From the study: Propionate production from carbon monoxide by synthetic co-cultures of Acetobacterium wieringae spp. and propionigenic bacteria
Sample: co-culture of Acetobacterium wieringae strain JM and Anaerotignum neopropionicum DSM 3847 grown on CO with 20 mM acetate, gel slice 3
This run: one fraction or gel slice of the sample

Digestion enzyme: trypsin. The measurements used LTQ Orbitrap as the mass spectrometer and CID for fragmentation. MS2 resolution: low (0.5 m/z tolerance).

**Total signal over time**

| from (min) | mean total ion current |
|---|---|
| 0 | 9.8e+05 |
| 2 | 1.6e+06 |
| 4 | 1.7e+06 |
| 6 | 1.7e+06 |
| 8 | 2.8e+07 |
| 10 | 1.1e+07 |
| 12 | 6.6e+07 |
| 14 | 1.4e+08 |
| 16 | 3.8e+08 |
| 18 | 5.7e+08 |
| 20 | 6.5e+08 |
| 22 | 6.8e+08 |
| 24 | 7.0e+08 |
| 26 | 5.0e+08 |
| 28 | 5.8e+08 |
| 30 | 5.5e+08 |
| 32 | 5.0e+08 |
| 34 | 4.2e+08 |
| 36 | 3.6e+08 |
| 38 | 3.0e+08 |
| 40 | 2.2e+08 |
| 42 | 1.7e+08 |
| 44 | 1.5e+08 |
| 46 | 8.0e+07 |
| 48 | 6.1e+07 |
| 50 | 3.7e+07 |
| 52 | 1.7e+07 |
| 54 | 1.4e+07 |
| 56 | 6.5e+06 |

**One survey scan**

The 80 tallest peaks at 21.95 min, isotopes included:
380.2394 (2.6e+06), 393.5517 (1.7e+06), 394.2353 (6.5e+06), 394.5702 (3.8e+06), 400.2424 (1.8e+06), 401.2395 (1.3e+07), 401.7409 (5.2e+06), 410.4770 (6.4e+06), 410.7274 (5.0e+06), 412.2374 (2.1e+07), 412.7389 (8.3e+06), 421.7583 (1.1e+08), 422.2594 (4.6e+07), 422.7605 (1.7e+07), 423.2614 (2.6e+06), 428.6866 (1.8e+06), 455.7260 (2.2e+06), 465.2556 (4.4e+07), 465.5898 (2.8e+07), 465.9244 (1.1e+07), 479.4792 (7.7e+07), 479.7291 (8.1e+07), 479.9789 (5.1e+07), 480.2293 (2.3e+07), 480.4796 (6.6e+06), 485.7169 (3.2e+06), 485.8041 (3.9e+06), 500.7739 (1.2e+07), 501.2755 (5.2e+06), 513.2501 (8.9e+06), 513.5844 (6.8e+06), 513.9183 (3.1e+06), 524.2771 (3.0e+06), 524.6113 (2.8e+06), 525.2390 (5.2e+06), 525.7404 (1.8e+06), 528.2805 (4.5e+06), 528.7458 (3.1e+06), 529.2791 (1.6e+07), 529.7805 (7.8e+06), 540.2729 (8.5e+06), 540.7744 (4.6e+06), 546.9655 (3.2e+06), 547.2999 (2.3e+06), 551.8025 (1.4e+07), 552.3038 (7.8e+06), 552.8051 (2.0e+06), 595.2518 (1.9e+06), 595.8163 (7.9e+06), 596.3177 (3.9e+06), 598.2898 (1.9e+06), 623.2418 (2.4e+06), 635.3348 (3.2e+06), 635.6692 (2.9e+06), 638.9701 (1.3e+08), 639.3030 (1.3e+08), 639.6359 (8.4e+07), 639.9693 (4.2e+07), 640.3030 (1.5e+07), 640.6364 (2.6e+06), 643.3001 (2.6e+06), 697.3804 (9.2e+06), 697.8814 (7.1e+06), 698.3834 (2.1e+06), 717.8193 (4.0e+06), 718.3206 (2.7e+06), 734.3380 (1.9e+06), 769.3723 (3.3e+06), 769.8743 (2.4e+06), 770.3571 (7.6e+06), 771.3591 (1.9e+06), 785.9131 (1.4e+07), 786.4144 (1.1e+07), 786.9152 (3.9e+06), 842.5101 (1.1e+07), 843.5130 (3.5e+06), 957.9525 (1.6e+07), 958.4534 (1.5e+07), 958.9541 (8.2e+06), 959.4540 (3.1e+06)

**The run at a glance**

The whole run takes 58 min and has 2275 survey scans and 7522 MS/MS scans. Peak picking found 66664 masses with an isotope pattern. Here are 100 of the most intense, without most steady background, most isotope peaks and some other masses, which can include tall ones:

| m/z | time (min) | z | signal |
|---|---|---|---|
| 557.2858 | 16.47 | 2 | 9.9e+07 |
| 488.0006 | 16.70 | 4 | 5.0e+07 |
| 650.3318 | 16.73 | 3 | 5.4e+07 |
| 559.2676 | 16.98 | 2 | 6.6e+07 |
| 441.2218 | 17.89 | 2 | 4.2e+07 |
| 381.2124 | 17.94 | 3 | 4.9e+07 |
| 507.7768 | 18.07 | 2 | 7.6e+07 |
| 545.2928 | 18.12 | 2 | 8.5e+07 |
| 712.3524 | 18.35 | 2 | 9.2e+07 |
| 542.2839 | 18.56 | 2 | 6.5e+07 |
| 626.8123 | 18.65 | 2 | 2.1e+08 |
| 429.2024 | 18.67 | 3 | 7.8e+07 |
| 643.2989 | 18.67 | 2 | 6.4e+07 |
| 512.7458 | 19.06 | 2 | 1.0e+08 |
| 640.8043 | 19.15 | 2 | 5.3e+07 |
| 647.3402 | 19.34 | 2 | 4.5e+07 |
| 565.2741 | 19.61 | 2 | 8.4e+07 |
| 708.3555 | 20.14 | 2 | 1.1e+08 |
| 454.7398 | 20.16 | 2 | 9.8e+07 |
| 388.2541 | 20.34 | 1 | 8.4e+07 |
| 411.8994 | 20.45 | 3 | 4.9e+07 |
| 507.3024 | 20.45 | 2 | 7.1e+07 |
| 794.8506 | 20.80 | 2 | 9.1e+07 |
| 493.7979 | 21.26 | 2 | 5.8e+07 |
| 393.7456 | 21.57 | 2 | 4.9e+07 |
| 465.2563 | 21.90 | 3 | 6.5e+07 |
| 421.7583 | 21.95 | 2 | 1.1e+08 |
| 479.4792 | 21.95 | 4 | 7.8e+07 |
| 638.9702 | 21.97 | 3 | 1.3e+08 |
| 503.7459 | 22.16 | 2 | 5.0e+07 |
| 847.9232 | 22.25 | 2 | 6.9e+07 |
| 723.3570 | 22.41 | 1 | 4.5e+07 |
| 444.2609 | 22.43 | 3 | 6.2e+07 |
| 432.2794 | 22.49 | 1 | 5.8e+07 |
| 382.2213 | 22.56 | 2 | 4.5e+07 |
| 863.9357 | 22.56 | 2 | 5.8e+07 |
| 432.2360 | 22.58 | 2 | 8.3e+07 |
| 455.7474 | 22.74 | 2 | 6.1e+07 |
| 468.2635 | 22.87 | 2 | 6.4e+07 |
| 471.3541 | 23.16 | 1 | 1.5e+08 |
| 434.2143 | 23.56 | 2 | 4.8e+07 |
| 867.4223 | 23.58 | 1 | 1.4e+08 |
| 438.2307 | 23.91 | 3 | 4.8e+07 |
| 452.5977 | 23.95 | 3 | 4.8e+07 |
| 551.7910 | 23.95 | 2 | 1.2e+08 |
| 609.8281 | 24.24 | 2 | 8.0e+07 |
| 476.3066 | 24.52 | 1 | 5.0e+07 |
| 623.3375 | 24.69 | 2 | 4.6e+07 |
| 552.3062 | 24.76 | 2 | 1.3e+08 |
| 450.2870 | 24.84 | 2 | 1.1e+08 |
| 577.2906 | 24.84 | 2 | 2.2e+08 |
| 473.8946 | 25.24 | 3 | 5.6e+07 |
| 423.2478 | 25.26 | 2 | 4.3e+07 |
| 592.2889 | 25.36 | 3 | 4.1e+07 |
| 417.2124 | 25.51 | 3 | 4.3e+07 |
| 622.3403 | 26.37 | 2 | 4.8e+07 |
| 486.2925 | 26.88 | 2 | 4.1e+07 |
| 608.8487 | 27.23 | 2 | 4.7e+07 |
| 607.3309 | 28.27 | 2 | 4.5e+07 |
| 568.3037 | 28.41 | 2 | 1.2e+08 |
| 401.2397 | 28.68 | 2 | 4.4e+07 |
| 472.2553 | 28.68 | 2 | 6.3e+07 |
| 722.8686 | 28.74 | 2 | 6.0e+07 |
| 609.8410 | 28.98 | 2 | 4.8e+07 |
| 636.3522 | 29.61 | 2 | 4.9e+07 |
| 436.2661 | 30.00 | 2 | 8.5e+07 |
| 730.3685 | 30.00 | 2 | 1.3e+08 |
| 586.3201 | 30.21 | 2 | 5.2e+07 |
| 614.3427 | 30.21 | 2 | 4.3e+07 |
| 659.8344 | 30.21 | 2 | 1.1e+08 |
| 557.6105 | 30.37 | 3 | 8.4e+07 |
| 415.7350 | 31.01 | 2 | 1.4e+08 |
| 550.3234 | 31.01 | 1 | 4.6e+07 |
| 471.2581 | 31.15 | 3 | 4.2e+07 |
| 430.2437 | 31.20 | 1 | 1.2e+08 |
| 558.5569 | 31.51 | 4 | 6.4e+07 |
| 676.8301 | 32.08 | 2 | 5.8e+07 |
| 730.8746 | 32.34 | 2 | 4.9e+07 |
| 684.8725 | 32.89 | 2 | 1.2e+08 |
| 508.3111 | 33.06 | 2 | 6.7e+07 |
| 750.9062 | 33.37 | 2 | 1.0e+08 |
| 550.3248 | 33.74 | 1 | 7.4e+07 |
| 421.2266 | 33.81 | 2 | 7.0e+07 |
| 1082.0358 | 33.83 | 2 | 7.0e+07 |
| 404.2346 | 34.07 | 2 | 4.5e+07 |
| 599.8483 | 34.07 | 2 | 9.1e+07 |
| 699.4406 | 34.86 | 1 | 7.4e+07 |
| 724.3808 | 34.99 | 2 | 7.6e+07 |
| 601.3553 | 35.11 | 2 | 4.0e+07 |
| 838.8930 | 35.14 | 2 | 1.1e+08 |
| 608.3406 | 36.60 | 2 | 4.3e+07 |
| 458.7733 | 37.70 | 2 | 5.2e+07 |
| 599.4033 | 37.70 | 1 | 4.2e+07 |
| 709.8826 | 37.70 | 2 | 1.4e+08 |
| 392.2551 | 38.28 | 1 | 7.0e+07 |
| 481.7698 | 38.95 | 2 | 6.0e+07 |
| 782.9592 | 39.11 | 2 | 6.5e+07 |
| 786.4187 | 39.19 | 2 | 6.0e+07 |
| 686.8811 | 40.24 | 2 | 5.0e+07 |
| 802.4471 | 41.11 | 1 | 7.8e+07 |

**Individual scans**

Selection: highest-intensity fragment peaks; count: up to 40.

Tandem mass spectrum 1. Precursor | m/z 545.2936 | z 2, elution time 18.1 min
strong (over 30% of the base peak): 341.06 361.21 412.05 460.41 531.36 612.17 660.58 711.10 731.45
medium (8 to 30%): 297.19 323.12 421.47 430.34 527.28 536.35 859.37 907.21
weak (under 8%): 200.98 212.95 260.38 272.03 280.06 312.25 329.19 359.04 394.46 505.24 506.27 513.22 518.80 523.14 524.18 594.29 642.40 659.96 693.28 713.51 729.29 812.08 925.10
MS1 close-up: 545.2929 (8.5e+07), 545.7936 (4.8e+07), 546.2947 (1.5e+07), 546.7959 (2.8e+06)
Fragment matches: 260.38 (y2 +LK) | 361.21 (y3 +T) | 460.41 (y4 +V) | 531.36 (y5 +A) | 660.58 (y6 +E) | 731.45 (y7 +A) | 859.37 (y8 +Q) | 359.04 (b3 +ETQ) | 729.29 (b7) | 513.22 (y5-H2O) | 642.40 (y6-H2O) | 713.51 (y7-H2O) | 421.47 (y8-H2O 2+) | 212.95 (b2-H2O) | 341.06 (b3-H2O) | 412.05 (b4-H2O) | 430.34 (b4 or y8 2+) | 536.35 (p-H2O 2+)
Match: ETQAEAVTLK 99%
Source protein: Lipoprotein (CLNEO_00350, A0A136WHT5, Anaerotignum neopropionicum)

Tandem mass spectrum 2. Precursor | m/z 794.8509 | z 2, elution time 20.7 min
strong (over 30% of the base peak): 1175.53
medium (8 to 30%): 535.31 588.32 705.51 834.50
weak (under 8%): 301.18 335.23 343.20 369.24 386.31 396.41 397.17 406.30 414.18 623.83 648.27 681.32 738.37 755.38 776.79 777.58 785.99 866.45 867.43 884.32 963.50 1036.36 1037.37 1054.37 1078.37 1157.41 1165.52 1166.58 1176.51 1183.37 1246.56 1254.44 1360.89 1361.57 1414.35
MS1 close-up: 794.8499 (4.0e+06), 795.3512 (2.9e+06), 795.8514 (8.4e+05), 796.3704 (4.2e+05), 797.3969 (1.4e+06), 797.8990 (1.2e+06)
Fragment matches: 335.23 (y2 +C(cam)R) | 406.30 (y3 +A) | 535.31 (y4 +E) | 648.27 (y5 +L) | 705.51 (y6 +G) | 834.50 (y7 +E) | 963.50 (y8 +E) | 1078.37 (y9 +D) | 1175.53 (y10 +P) | 588.32 (y10 2+) | 1246.56 (y11 +A) | 623.83 (y11 2+) | 1361.57 (y12 +D) | 681.32 (y12 2+) | 343.20 (b3 +IND) | 414.18 (b4 +A) | 755.38 (b7 +PDE) | 884.32 (b8 +E) | 1054.37 (b10 +GL) | 1183.37 (b11 +E) | 1254.44 (b12 +A) | 1157.41 (y10-H2O) | 866.45 (b8-H2O) | 1037.37 (b10-NH3) | 1165.52 (b11-H2O) | 785.99 (p-H2O 2+) | 1176.51 (y10 isotope)
Match: INDAPDEEGLEAC(cam)R 99%
Source protein: Flavodoxin (FXB42_15420, A0A5D0WIV0, Acetobacterium wieringae)

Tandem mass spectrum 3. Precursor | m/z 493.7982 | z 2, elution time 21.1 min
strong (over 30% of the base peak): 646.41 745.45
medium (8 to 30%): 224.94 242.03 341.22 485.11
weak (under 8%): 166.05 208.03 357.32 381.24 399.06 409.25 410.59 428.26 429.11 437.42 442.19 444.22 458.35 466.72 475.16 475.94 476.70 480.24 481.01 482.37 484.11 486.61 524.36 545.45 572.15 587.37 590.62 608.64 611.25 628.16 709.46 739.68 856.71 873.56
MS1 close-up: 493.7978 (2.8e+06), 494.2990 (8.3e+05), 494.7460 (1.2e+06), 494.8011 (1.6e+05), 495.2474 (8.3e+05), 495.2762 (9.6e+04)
Fragment matches: 357.32 (y3 +PLK) | 458.35 (y4 +T) | 545.45 (y5 +S) | 646.41 (y6 +T) | 745.45 (y7 +V) | 437.42 (y8 2+ +Q) | 242.03 (b2 +IQ) | 341.22 (b3 +V) | 442.19 (b4 +T) | 428.26 (y8-H2O 2+) | 224.94 (b2-NH3) | 485.11 (p-H2O 2+)
Match: IQVTSTPLK 99%
Source protein: Flavin reductase (FXB42_07425, A0A5D0WNT1, Acetobacterium wieringae)

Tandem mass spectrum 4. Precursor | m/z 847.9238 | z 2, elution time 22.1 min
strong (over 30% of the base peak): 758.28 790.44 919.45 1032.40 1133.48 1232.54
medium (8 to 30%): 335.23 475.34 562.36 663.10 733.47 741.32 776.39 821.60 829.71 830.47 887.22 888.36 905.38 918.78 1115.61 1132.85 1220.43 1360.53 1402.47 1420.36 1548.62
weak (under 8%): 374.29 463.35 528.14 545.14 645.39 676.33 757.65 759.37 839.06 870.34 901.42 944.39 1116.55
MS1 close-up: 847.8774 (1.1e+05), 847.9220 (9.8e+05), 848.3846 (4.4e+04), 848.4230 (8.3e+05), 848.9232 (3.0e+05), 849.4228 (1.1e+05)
Fragment matches: 374.29 (y3 +VQK) | 475.34 (y4 +T) | 676.33 (y6 +NS) | 733.47 (y7 +G) | 790.44 (y8 +G) | 919.45 (y9 +E) | 1032.40 (y10 +I) | 1133.48 (y11 +T) | 1232.54 (y12 +V) | 1360.53 (y13 +Q) | 335.23 (b3 +NGY) | 463.35 (b4 +Q) | 663.10 (b6 +VT) | 776.39 (b7 +I) | 905.38 (b8 +E) | 1220.43 (b12) | 1548.62 (b15 +TVQ) | 901.42 (y9-H2O) | 545.14 (b5-NH3) | 645.39 (b6-H2O) | 758.28 (b7-H2O) | 887.22 (b8-H2O) | 944.39 (b9-H2O) | 1402.47 (b14-H2O) | 562.36 (y5 or b5) | 1115.61 (b11-H2O or y11-H2O) | 839.06 (p-H2O 2+)
Match: NGYQVTIEGGNSTVQK 99%
Source protein: Type II secretion system protein (FXB42_03750, A0A5D0WTF1, Acetobacterium wieringae)

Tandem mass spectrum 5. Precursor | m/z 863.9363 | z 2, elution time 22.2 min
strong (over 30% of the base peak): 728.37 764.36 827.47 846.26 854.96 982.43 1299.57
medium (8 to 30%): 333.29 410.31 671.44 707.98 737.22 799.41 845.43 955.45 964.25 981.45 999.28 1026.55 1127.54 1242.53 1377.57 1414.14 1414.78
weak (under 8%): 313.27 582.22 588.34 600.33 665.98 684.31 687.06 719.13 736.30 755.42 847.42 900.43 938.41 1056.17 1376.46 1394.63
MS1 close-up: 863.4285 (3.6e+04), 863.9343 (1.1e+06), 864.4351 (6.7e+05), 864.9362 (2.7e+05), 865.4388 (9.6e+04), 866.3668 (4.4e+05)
Fragment matches: 333.29 (y3 +GEK) | 671.44 (y6 +PQI) | 728.37 (y7 +G) | 827.47 (y8 +V) | 955.45 (y9 +Q) | 1026.55 (y10 +A) | 1127.54 (y11 +T) | 1242.53 (y12 +D) | 1299.57 (y13 +G) | 1414.78 (y14 +D) | 707.98 (y14 2+) | 764.36 (y15 2+ +I) | 313.27 (b3 +QAI) | 600.33 (b6 +DGD) | 900.43 (b9 +TAQ) | 999.28 (b10 +V) | 1394.63 (b14) | 938.41 (y9-NH3) | 410.31 (b4-H2O) | 582.22 (b6-H2O) | 684.31 (b7-NH3) | 981.45 (b10-H2O) | 982.43 (b10-NH3) | 1376.46 (b14-H2O) | 1377.57 (b14-NH3) | 854.96 (p-H2O 2+)
Match: QAIDGDTAQVGPQIGEK 99%
Source protein: Electron transfer flavoprotein small subunit (acrB_2, A0A136WBL4, Anaerotignum neopropionicum)

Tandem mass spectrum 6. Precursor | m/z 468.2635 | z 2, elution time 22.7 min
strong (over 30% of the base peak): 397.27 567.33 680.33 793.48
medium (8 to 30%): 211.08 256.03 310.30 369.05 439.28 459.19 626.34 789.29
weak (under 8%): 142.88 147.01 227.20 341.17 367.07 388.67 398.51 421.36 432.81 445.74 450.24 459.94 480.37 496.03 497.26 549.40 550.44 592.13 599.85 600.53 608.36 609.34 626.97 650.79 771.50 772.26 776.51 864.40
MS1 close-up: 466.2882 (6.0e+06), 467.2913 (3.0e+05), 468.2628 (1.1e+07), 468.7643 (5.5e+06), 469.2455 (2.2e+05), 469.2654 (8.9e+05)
Fragment matches: 147.01 (y1 +K) | 310.30 (y2 +Y) | 439.28 (y3 +E) | 567.33 (y4 +Q) | 680.33 (y5 +L) | 793.48 (y6 +I) | 397.27 (y6 2+) | 432.81 (y7 2+ +A) | 142.88 (b2 +AA) | 256.03 (b3 +I) | 369.05 (b4 +L) | 497.26 (b5 +Q) | 626.34 (b6 +E) | 789.29 (b7 +Y) | 421.36 (y3-H2O) | 549.40 (y4-H2O) | 609.34 (b6-NH3) | 459.19 (p-H2O 2+)
Match: AAILQEYK 99%
Source protein: Clostridial hydrophobic W (FXB42_06730, A0A5D0WQQ7, Acetobacterium wieringae)

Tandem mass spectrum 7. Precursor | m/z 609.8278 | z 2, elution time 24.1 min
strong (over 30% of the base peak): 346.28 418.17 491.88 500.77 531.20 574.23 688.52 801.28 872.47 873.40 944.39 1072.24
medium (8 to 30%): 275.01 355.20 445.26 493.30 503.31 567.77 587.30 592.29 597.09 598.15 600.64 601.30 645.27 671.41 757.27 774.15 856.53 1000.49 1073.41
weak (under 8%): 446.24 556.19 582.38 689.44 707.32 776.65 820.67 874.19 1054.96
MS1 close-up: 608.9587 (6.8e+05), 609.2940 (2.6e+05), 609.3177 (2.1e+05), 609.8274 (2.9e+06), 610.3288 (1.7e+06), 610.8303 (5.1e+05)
Fragment matches: 275.01 (y2 +QK) | 346.28 (y3 +A) | 445.26 (y4 +V) | 574.23 (y5 +E) | 801.28 (y7 +IN) | 872.47 (y8 +A) | 1000.49 (y9 +Q) | 500.77 (y9 2+) | 418.17 (b4) | 531.20 (b5 +I) | 645.27 (b6 +N) | 944.39 (b9 +EVA) | 556.19 (y5-H2O) | 757.27 (b7-NH3) | 600.64 (p-H2O 2+) | 446.24 (y4 isotope)
Match: AFQAINEVAQK 99%
Source protein: phosphoenolpyruvate--glycerone phosphotransferase (dhaL, A0A5D0WWJ0, Acetobacterium wieringae)

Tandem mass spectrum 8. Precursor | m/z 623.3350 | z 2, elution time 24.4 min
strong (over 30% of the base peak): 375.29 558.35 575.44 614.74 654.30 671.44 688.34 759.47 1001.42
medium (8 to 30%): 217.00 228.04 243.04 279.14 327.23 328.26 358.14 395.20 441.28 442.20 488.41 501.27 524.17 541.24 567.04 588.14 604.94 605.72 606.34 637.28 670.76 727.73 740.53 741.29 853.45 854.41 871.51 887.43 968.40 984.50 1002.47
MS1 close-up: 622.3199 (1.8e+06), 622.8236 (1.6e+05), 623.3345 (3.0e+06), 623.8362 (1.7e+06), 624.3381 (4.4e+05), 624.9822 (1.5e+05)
Fragment matches: 375.29 (y3 +NNK) | 488.41 (y4 +L) | 575.44 (y5 +S) | 688.34 (y6 +L) | 759.47 (y7 +A) | 887.43 (y8 +Q) | 1001.42 (y9 +N) | 501.27 (y9 2+) | 567.04 (y10 2+ +M) | 558.35 (b5) | 671.44 (b6 +L) | 871.51 (b8 +SL) | 984.50 (y9-NH3) | 541.24 (b5-NH3) | 740.53 (b7-H2O) | 853.45 (b8-H2O) | 854.41 (b8-NH3) | 614.74 (p-H2O 2+) | 1002.47 (y9 isotope)
Match: IMNQALSLNNK 99%
Source protein: Endo-1,4-beta-xylanase A (xynA1_11, A0A136WAY2, Anaerotignum neopropionicum)

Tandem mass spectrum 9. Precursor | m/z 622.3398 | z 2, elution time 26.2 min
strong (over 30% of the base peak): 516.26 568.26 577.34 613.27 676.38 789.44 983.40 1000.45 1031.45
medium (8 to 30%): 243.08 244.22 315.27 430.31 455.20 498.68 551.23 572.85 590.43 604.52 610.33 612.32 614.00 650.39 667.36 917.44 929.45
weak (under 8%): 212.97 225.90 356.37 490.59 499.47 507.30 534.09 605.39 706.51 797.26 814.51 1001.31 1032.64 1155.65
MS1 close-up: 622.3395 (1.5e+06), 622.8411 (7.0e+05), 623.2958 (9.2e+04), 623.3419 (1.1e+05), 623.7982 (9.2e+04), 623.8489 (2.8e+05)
Fragment matches: 244.22 (y2 +PK) | 315.27 (y3 +A) | 430.31 (y4 +D) | 577.34 (y5 +M(ox)) | 676.38 (y6 +V) | 789.44 (y7 +L) | 917.44 (y8 +Q) | 1031.45 (y9 +N) | 516.26 (y9 2+) | 572.85 (y10 2+ +L) | 455.20 (b4) | 568.26 (b5 +L) | 667.36 (b6 +V) | 814.51 (b7 +M(ox)) | 929.45 (b8 +D) | 1000.45 (b9 +A) | 507.30 (y9-H2O 2+) | 551.23 (b5-NH3) | 650.39 (b6-NH3) | 797.26 (b7-NH3) | 613.27 (p-H2O 2+) | 1001.31 (b9 isotope) | 1032.64 (y9 isotope)
Match: VLNQLVM(ox)DAPK 99%
Source protein: Large ribosomal subunit protein uL4 (rplD, A0A5D0WNM9, Acetobacterium wieringae)

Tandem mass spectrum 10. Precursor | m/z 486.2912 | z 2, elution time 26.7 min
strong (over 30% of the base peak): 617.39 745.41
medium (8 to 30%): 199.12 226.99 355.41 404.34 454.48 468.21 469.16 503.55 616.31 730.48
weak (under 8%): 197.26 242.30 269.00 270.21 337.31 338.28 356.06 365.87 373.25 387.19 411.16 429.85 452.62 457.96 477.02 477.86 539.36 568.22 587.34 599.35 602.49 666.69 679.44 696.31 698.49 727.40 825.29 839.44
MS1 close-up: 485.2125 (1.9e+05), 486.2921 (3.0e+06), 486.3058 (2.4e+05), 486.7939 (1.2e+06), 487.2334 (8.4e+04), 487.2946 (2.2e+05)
Fragment matches: 404.34 (y3 +QEK) | 616.31 (y5 +IV) | 745.41 (y6 +E) | 373.25 (y6 2+) | 429.85 (y7 2+ +L) | 226.99 (b2 +IL) | 356.06 (b3 +E) | 469.16 (b4 +I) | 568.22 (b5 +V) | 696.31 (b6 +Q) | 825.29 (b7 +E) | 387.19 (y3-NH3) | 599.35 (y5-NH3) | 727.40 (y6-H2O) | 338.28 (b3-H2O) | 679.44 (b6-NH3) | 199.12 (a2)
Match: ILEIVQEK 99%
Source protein: AAA family ATPase (FXB42_03320, A0A5D0WV11, Acetobacterium wieringae)

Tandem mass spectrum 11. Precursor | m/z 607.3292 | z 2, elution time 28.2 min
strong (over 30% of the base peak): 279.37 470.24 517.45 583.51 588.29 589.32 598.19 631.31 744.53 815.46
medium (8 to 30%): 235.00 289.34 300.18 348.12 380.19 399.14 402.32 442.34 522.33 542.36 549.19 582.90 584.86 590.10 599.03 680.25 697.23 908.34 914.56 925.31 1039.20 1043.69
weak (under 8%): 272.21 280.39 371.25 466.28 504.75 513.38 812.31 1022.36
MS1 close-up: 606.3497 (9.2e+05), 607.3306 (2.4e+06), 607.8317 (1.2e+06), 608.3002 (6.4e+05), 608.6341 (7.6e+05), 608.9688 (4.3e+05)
Fragment matches: 289.34 (y2 +NR) | 402.32 (y3 +L) | 517.45 (y4 +D) | 631.31 (y5 +N) | 744.53 (y6 +L) | 815.46 (y7 +A) | 914.56 (y8 +V) | 1043.69 (y9 +E) | 522.33 (y9 2+) | 300.18 (b3 +AVE) | 399.14 (b4 +V) | 470.24 (b5 +A) | 583.51 (b6 +L) | 697.23 (b7 +N) | 812.31 (b8 +D) | 925.31 (b9 +L) | 513.38 (y9-H2O 2+) | 1022.36 (b10-NH3) | 371.25 (a4) | 442.34 (a5) | 598.19 (p-H2O 2+)
Match: AVEVALNDLNR 99%
Source protein: Propanediol utilization microcompartment protein PduB (pduB, A0A1F2PF52, Acetobacterium wieringae)

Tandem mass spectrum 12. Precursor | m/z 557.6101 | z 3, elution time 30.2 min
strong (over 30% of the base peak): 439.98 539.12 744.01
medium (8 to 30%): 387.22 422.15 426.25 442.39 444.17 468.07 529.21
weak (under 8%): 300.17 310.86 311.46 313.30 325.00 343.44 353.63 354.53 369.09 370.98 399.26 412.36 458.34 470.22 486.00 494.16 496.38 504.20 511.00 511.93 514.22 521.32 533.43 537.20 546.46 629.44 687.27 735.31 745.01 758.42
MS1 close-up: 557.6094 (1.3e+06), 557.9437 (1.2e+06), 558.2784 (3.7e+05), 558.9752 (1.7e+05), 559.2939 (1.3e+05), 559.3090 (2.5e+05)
Fragment matches: 412.36 (y3 +QHK) | 629.44 (y11 2+) | 744.01 (y13 2+ +ND)
Match: ALNDGEVDLNAFQHK 90%
Source protein: D-methionine-binding lipoprotein MetQ (metQ, A0A136WEB0, Anaerotignum neopropionicum)

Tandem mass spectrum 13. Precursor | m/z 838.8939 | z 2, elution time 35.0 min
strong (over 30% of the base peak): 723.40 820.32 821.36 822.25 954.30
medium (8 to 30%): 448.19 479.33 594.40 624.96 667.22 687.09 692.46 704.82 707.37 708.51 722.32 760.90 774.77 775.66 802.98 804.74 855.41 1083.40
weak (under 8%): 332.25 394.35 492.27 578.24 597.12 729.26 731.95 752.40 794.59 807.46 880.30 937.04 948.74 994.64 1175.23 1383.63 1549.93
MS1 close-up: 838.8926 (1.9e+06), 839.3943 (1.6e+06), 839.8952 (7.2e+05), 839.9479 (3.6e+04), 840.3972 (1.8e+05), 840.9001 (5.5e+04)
Fragment matches: 594.40 (y5) | 723.40 (y6 +E) | 855.41 (b8) | 954.30 (b9 +V) | 1083.40 (b10 +E) | 1383.63 (b13 +GNE)
Match: LGEDNINVVEGNEQF 90%
Source protein: Serine protease 1 (PRSS1, P00760, Bos taurus), a common contaminant

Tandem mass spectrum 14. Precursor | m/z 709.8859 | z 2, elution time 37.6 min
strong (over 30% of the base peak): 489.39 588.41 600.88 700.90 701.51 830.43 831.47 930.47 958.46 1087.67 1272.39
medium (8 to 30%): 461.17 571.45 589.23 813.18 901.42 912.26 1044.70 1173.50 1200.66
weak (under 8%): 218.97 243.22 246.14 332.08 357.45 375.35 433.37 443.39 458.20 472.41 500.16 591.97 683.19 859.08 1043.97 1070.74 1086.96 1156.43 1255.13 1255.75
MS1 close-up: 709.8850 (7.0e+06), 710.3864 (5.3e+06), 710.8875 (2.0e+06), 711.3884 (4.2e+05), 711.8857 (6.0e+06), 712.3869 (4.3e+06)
Fragment matches: 246.14 (y2 +VK) | 375.35 (y3 +E) | 489.39 (y4 +N) | 588.41 (y5 +V) | 830.43 (y7 +EL) | 901.42 (y8 +A) | 958.46 (y9 +G) | 1087.67 (y10 +E) | 1200.66 (y11 +L) | 600.88 (y11 2+) | 218.97 (b2 +AF) | 332.08 (b3 +L) | 461.17 (b4 +E) | 930.47 (b9) | 1044.70 (b10 +N) | 1173.50 (b11 +E) | 1272.39 (b12 +V) | 683.19 (y6-H2O) | 591.97 (y11-H2O 2+) | 443.39 (b4-H2O) | 500.16 (b5-H2O) | 912.26 (b9-H2O) | 1156.43 (b11-NH3) | 1255.75 (b12-NH3) | 433.37 (a4) | 571.45 (b6-H2O or y5-NH3) | 813.18 (b8-H2O or y7-NH3) | 700.90 (p-H2O 2+)
Match: AFLEGAELVNEVK 99%
Source protein: D-lactate dehydrogenase (ldhA, A0A136WBX3, Anaerotignum neopropionicum)

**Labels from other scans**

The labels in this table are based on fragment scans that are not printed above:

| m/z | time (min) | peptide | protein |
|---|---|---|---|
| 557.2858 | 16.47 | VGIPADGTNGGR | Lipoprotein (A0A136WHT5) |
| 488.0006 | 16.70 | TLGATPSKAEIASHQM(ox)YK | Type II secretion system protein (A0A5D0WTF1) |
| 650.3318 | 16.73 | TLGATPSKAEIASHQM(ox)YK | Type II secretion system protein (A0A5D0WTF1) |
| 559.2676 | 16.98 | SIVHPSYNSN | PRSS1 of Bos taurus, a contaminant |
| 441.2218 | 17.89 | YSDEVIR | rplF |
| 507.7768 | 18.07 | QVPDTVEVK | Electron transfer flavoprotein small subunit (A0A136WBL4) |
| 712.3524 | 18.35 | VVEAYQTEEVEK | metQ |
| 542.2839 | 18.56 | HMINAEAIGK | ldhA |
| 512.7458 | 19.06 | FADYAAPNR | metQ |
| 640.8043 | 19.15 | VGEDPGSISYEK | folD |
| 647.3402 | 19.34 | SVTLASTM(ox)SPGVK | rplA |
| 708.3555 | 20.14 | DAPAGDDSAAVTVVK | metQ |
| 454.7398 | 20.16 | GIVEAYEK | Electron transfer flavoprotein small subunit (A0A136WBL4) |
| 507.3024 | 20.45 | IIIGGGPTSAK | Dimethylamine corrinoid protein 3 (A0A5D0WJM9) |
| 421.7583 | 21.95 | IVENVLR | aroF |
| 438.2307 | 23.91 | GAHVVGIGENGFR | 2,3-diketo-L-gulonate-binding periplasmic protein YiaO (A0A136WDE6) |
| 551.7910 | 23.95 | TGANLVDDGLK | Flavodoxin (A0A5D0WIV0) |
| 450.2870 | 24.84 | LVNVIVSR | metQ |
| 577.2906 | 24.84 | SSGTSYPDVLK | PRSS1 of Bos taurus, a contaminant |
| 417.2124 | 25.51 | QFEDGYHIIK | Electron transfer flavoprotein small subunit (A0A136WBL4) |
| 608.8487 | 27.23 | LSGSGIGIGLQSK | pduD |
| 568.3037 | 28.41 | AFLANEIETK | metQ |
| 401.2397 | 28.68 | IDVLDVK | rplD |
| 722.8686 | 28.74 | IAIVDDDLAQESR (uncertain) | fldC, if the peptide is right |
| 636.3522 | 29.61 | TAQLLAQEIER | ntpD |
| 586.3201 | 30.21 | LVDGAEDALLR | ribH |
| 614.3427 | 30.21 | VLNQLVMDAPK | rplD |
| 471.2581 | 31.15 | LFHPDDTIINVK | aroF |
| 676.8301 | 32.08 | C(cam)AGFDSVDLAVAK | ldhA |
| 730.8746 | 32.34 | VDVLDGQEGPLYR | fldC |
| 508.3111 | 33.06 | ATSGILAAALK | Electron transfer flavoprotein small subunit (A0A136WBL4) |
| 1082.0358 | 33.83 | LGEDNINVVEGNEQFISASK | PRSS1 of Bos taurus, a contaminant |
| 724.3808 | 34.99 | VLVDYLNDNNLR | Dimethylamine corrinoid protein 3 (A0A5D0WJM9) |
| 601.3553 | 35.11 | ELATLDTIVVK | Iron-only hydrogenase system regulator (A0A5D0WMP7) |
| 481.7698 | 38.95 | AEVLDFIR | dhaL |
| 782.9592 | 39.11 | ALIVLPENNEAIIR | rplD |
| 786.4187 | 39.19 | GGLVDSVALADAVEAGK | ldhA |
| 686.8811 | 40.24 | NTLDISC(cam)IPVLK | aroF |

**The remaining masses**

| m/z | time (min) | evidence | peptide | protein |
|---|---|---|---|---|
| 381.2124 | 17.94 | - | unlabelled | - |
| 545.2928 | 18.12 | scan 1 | ETQAEAVTLK | Lipoprotein (A0A136WHT5) |
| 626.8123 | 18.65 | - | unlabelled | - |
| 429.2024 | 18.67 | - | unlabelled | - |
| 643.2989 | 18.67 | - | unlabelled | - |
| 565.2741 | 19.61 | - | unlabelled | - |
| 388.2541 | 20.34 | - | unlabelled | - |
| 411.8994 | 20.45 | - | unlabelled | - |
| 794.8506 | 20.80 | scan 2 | INDAPDEEGLEAC(cam)R | Flavodoxin (A0A5D0WIV0) |
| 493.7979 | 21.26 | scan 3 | IQVTSTPLK | Flavin reductase (A0A5D0WNT1) |
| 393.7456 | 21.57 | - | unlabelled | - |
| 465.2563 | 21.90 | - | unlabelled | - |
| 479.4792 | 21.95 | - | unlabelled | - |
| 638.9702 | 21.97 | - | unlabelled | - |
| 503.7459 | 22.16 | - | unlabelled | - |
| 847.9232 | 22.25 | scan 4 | NGYQVTIEGGNSTVQK | Type II secretion system protein (A0A5D0WTF1) |
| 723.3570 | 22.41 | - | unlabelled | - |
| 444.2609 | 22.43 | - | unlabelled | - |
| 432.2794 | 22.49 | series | probably a PEG-type polymer or detergent, one of a series with steps of C2H4O | - |
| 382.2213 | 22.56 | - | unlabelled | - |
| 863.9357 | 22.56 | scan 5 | QAIDGDTAQVGPQIGEK | Electron transfer flavoprotein small subunit (A0A136WBL4) |
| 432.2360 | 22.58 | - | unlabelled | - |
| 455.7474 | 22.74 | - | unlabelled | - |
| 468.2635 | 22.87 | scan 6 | AAILQEYK | Clostridial hydrophobic W (A0A5D0WQQ7) |
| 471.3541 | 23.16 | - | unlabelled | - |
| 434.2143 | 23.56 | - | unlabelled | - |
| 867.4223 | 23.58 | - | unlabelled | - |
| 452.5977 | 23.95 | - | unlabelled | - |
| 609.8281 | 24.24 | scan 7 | AFQAINEVAQK | dhaL |
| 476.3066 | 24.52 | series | probably a PEG-type polymer or detergent, one of a series with steps of C2H4O | - |
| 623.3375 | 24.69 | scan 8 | IMNQALSLNNK | Endo-1,4-beta-xylanase A (A0A136WAY2) |
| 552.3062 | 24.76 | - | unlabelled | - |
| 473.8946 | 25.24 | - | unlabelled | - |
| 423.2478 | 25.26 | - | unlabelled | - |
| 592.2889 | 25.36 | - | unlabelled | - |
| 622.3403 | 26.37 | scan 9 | VLNQLVM(ox)DAPK | rplD |
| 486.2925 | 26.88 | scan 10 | ILEIVQEK | AAA family ATPase (A0A5D0WV11) |
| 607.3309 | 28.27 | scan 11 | AVEVALNDLNR | pduB |
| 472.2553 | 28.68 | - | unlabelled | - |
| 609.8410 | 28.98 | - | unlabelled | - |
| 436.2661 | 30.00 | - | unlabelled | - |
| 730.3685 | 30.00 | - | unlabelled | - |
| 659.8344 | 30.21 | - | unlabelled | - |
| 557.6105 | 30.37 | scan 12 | ALNDGEVDLNAFQHK | metQ |
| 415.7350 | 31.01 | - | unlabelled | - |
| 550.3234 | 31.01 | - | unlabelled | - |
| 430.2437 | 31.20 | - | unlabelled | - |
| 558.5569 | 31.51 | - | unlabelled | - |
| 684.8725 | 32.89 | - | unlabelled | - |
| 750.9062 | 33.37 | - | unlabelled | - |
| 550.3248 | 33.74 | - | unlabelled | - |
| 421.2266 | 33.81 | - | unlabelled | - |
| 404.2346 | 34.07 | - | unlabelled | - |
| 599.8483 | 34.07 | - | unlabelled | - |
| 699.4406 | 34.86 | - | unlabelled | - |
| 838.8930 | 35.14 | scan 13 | LGEDNINVVEGNEQF | PRSS1 of Bos taurus, a contaminant |
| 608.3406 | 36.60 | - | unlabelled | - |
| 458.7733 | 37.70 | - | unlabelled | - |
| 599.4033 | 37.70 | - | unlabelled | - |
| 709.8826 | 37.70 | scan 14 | AFLEGAELVNEVK | ldhA |
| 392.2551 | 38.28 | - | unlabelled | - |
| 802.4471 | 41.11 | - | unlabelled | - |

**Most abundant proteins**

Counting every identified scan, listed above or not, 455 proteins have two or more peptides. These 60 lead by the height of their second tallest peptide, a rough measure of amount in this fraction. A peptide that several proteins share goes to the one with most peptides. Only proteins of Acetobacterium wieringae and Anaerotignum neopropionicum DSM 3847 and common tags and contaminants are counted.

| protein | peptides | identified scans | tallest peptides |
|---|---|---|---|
| Serine protease 1 (PRSS1, P00760, Bos taurus), a common contaminant | 18 | 30 | 2.2e+08 1.1e+08 7.0e+07 |
| D-methionine-binding lipoprotein MetQ (metQ, A0A136WEB0, Anaerotignum neopropionicum) | 16 | 24 | 1.2e+08 1.1e+08 1.1e+08 |
| Flavodoxin (FXB42_15420, A0A5D0WIV0, Acetobacterium wieringae) | 7 | 13 | 1.2e+08 9.1e+07 2.1e+07 |
| Lipoprotein (CLNEO_00350, A0A136WHT5, Anaerotignum neopropionicum) | 14 | 20 | 9.9e+07 8.5e+07 2.5e+07 |
| Electron transfer flavoprotein small subunit (acrB_2, A0A136WBL4, Anaerotignum neopropionicum) | 24 | 31 | 9.8e+07 7.6e+07 6.7e+07 |
| Dimethylamine corrinoid protein 3 (FXB42_14340, A0A5D0WJM9, Acetobacterium wieringae) | 15 | 29 | 7.6e+07 7.1e+07 3.2e+07 |
| D-lactate dehydrogenase (ldhA, A0A136WBX3, Anaerotignum neopropionicum) | 30 | 43 | 1.4e+08 6.5e+07 6.0e+07 |
| phosphoenolpyruvate--glycerone phosphotransferase (dhaL, A0A5D0WWJ0, Acetobacterium wieringae) | 14 | 23 | 8.0e+07 6.0e+07 2.8e+07 |
| Type II secretion system protein (FXB42_03750, A0A5D0WTF1, Acetobacterium wieringae) | 10 | 21 | 6.9e+07 5.4e+07 2.3e+07 |
| 3-deoxy-7-phosphoheptulonate synthase (aroF, A0A1F2PIE3, Acetobacterium wieringae) | 20 | 33 | 1.1e+08 5.0e+07 4.2e+07 |
| R-phenyllactate dehydratase beta subunit (fldC, A0A136WEH2, Anaerotignum neopropionicum) | 15 | 22 | 6.0e+07 4.9e+07 1.7e+07 |
| Large ribosomal subunit protein uL4 (rplD, A0A5D0WNM9, Acetobacterium wieringae) | 10 | 13 | 6.5e+07 4.8e+07 4.4e+07 |
| Flavin reductase (FXB42_07425, A0A5D0WNT1, Acetobacterium wieringae) | 17 | 19 | 5.8e+07 4.0e+07 2.4e+07 |
| Large ribosomal subunit protein uL1 (rplA, A0A1F2PE92, Acetobacterium wieringae) | 7 | 11 | 4.5e+07 3.9e+07 9.5e+06 |
| Endo-1,4-beta-xylanase A (xynA1_11, A0A136WAY2, Anaerotignum neopropionicum) | 11 | 17 | 4.6e+07 3.8e+07 2.8e+07 |
| Alpha-ketoacid dehydrogenase subunit beta (FXB42_07615, A0A5D0WNH7, Acetobacterium wieringae) | 16 | 20 | 1.2e+08 3.7e+07 3.0e+07 |
| Propanediol dehydratase medium subunit (pduD, A0A1F2PFP7, Acetobacterium wieringae) | 15 | 19 | 4.7e+07 3.6e+07 2.6e+07 |
| Propanediol utilization microcompartment protein PduB (pduB, A0A1F2PF52, Acetobacterium wieringae) | 15 | 21 | 4.5e+07 3.5e+07 3.0e+07 |
| Carbon monoxide dehydrogenase (FXB42_03310, A0A5D0WWA0, Acetobacterium wieringae) | 23 | 34 | 3.9e+07 3.4e+07 2.3e+07 |
| Clostridial hydrophobic W (FXB42_06730, A0A5D0WQQ7, Acetobacterium wieringae) | 19 | 26 | 6.4e+07 3.2e+07 2.6e+07 |
| Bifunctional protein FolD (folD, A0A1F2PEK7, Acetobacterium wieringae) | 14 | 20 | 5.3e+07 3.2e+07 3.0e+07 |
| Large ribosomal subunit protein uL6 (rplF, A0A1F2PM65, Acetobacterium wieringae) | 13 | 17 | 4.2e+07 3.2e+07 3.1e+07 |
| Flagellin (FXB42_08730, A0A5D0WNR5, Acetobacterium wieringae) | 12 | 13 | 3.6e+07 3.1e+07 2.2e+07 |
| 6,7-dimethyl-8-ribityllumazine synthase (ribH, A0A136WC17, Anaerotignum neopropionicum) | 9 | 10 | 5.2e+07 3.0e+07 2.9e+07 |
| Acyl-CoA dehydrogenase (acdA_1, A0A136WBL6, Anaerotignum neopropionicum) | 23 | 37 | 2.9e+07 2.9e+07 2.5e+07 |
| Cyclodeaminase/cyclohydrolase family protein (fchA, A0A1F2PCK9, Acetobacterium wieringae) | 19 | 26 | 3.3e+07 2.9e+07 2.8e+07 |
| Ubiquinone/menaquinone biosynthesis C-methyltransferase UbiE (ubiE_4, A0A136WB66, Anaerotignum neopropionicum) | 7 | 8 | 4.0e+07 2.9e+07 1.2e+07 |
| pyridoxal kinase (pdxK, A0A1F2PF24, Acetobacterium wieringae) | 10 | 12 | 2.8e+07 2.8e+07 2.3e+07 |
| Substrate-binding domain-containing protein (LNN31_13085, A0ABY6HBJ7, Acetobacterium wieringae) | 8 | 12 | 3.0e+07 2.8e+07 1.6e+07 |
| Uncharacterized protein (ACWI_06640, A0A1F2PMJ3, Acetobacterium wieringae) | 5 | 6 | 4.7e+07 2.8e+07 1.6e+07 |
| 2,3-diketo-L-gulonate-binding periplasmic protein YiaO (yiaO_4, A0A136WDE6, Anaerotignum neopropionicum) | 20 | 31 | 4.8e+07 2.7e+07 2.5e+07 |
| AAA family ATPase (FXB42_03320, A0A5D0WV11, Acetobacterium wieringae) | 18 | 24 | 4.1e+07 2.7e+07 1.7e+07 |
| Large ribosomal subunit protein uL2 (rplB, A0A1F2PKA0, Acetobacterium wieringae) | 9 | 14 | 2.9e+07 2.7e+07 5.1e+06 |
| GGGtGRT protein (ACWI_02130, A0A1F2PNP9, Acetobacterium wieringae) | 12 | 15 | 3.1e+07 2.6e+07 1.4e+07 |
| 2,3-diketo-L-gulonate-binding periplasmic protein YiaO (yiaO_2, A0A136WDZ7, Anaerotignum neopropionicum) | 8 | 11 | 2.7e+07 2.6e+07 1.1e+07 |
| Methylenetetrahydrofolate reductase (yitJ, A0A1F2PCV5, Acetobacterium wieringae) | 21 | 29 | 3.3e+07 2.5e+07 1.9e+07 |
| Modulator of FtsH protease HflK (hflK, A0A1F2PEB1, Acetobacterium wieringae) | 14 | 17 | 2.7e+07 2.5e+07 2.0e+07 |
| Capsid protein (CLNEO_07230, A0A136WGA8, Anaerotignum neopropionicum) | 14 | 22 | 2.5e+07 2.4e+07 1.5e+07 |
| Small ribosomal subunit protein uS4 (rpsD, A0A1F2PLW5, Acetobacterium wieringae) | 9 | 10 | 2.5e+07 2.4e+07 1.5e+07 |
| Ribosome-recycling factor (frr, A0A136WFA6, Anaerotignum neopropionicum) | 7 | 10 | 2.6e+07 2.4e+07 1.8e+07 |
| BMP family ABC transporter substrate-binding protein (ACWI_25320, A0A1F2PES9, Acetobacterium wieringae) | 17 | 25 | 3.8e+07 2.3e+07 1.1e+07 |
| Flagellin N-terminal domain-containing protein (FXB42_08720, A0A5D0WQ52, Acetobacterium wieringae) | 13 | 18 | 2.7e+07 2.3e+07 2.2e+07 |
| Ribosome-recycling factor (frr, A0A1F2PEK9, Acetobacterium wieringae) | 5 | 7 | 2.7e+07 2.3e+07 5.4e+06 |
| Iron-containing alcohol dehydrogenase (FXB42_01820, A0A5D0WWM4, Acetobacterium wieringae) | 17 | 28 | 2.8e+07 2.2e+07 1.8e+07 |
| Hydroxyethylthiazole kinase (thiM, A0A136WI48, Anaerotignum neopropionicum) | 11 | 19 | 2.8e+07 2.2e+07 2.0e+07 |
| ABC transporter substrate-binding protein (FXB42_10660, A0A5D0WLT4, Acetobacterium wieringae) | 15 | 16 | 3.7e+07 2.2e+07 1.9e+07 |
| Iron-only hydrogenase system regulator (FXB42_09485, A0A5D0WMP7, Acetobacterium wieringae) | 6 | 8 | 4.0e+07 2.2e+07 6.5e+06 |
| Fe(3+)-citrate-binding protein YfmC (yfmC_2, A0A136WB60, Anaerotignum neopropionicum) | 9 | 10 | 3.5e+07 2.1e+07 1.7e+07 |
| Thiamine pyrophosphate-dependent dehydrogenase E1 component subunit alpha (FXB42_07610, A0A5D0WQH5, Acetobacterium wieringae) | 13 | 23 | 3.4e+07 2.0e+07 1.1e+07 |
| Iron-sulfur cluster assembly scaffold protein (FXB42_11935, A0A5D0WL89, Acetobacterium wieringae) | 11 | 19 | 2.6e+07 2.0e+07 2.0e+07 |
| adenosylhomocysteine nucleosidase (FXB42_12430, A0A5D0WLG1, Acetobacterium wieringae) | 10 | 17 | 3.9e+07 2.0e+07 1.9e+07 |
| Aminopyrimidine aminohydrolase (tenA, A0A136WI61, Anaerotignum neopropionicum) | 12 | 16 | 2.4e+07 2.0e+07 2.0e+07 |
| Small ribosomal subunit protein uS5 (rpsE, A0A1F2PKD7, Acetobacterium wieringae) | 6 | 11 | 2.1e+07 2.0e+07 3.5e+06 |
| Transporter substrate-binding domain-containing protein (FXB42_05395, A0A5D0WSJ1, Acetobacterium wieringae) | 8 | 10 | 2.1e+07 2.0e+07 1.5e+07 |
| Flotillin-like protein FloA (floA, A0A136WB71, Anaerotignum neopropionicum) | 15 | 20 | 2.0e+07 1.9e+07 1.5e+07 |
| Ribosome hibernation promoting factor (yvyD, A0A136WIR5, Anaerotignum neopropionicum) | 11 | 16 | 2.0e+07 1.8e+07 1.4e+07 |
| Keratin, type II cytoskeletal 1 (KRT1, P04264, Homo sapiens), a common contaminant | 21 | 24 | 1.9e+07 1.7e+07 9.2e+06 |
| Ferritin (ftn, A0A136WFG9, Anaerotignum neopropionicum) | 7 | 10 | 1.8e+07 1.7e+07 1.6e+07 |
| MurNAc-LAA domain-containing protein (FXB42_04285, A0A5D0WT33, Acetobacterium wieringae) | 22 | 26 | 1.7e+07 1.6e+07 1.4e+07 |
| Phosphoenolpyruvate hydrolase family protein (ACWI_08350, A0A1F2PK07, Acetobacterium wieringae) | 14 | 17 | 3.0e+07 1.6e+07 6.2e+06 |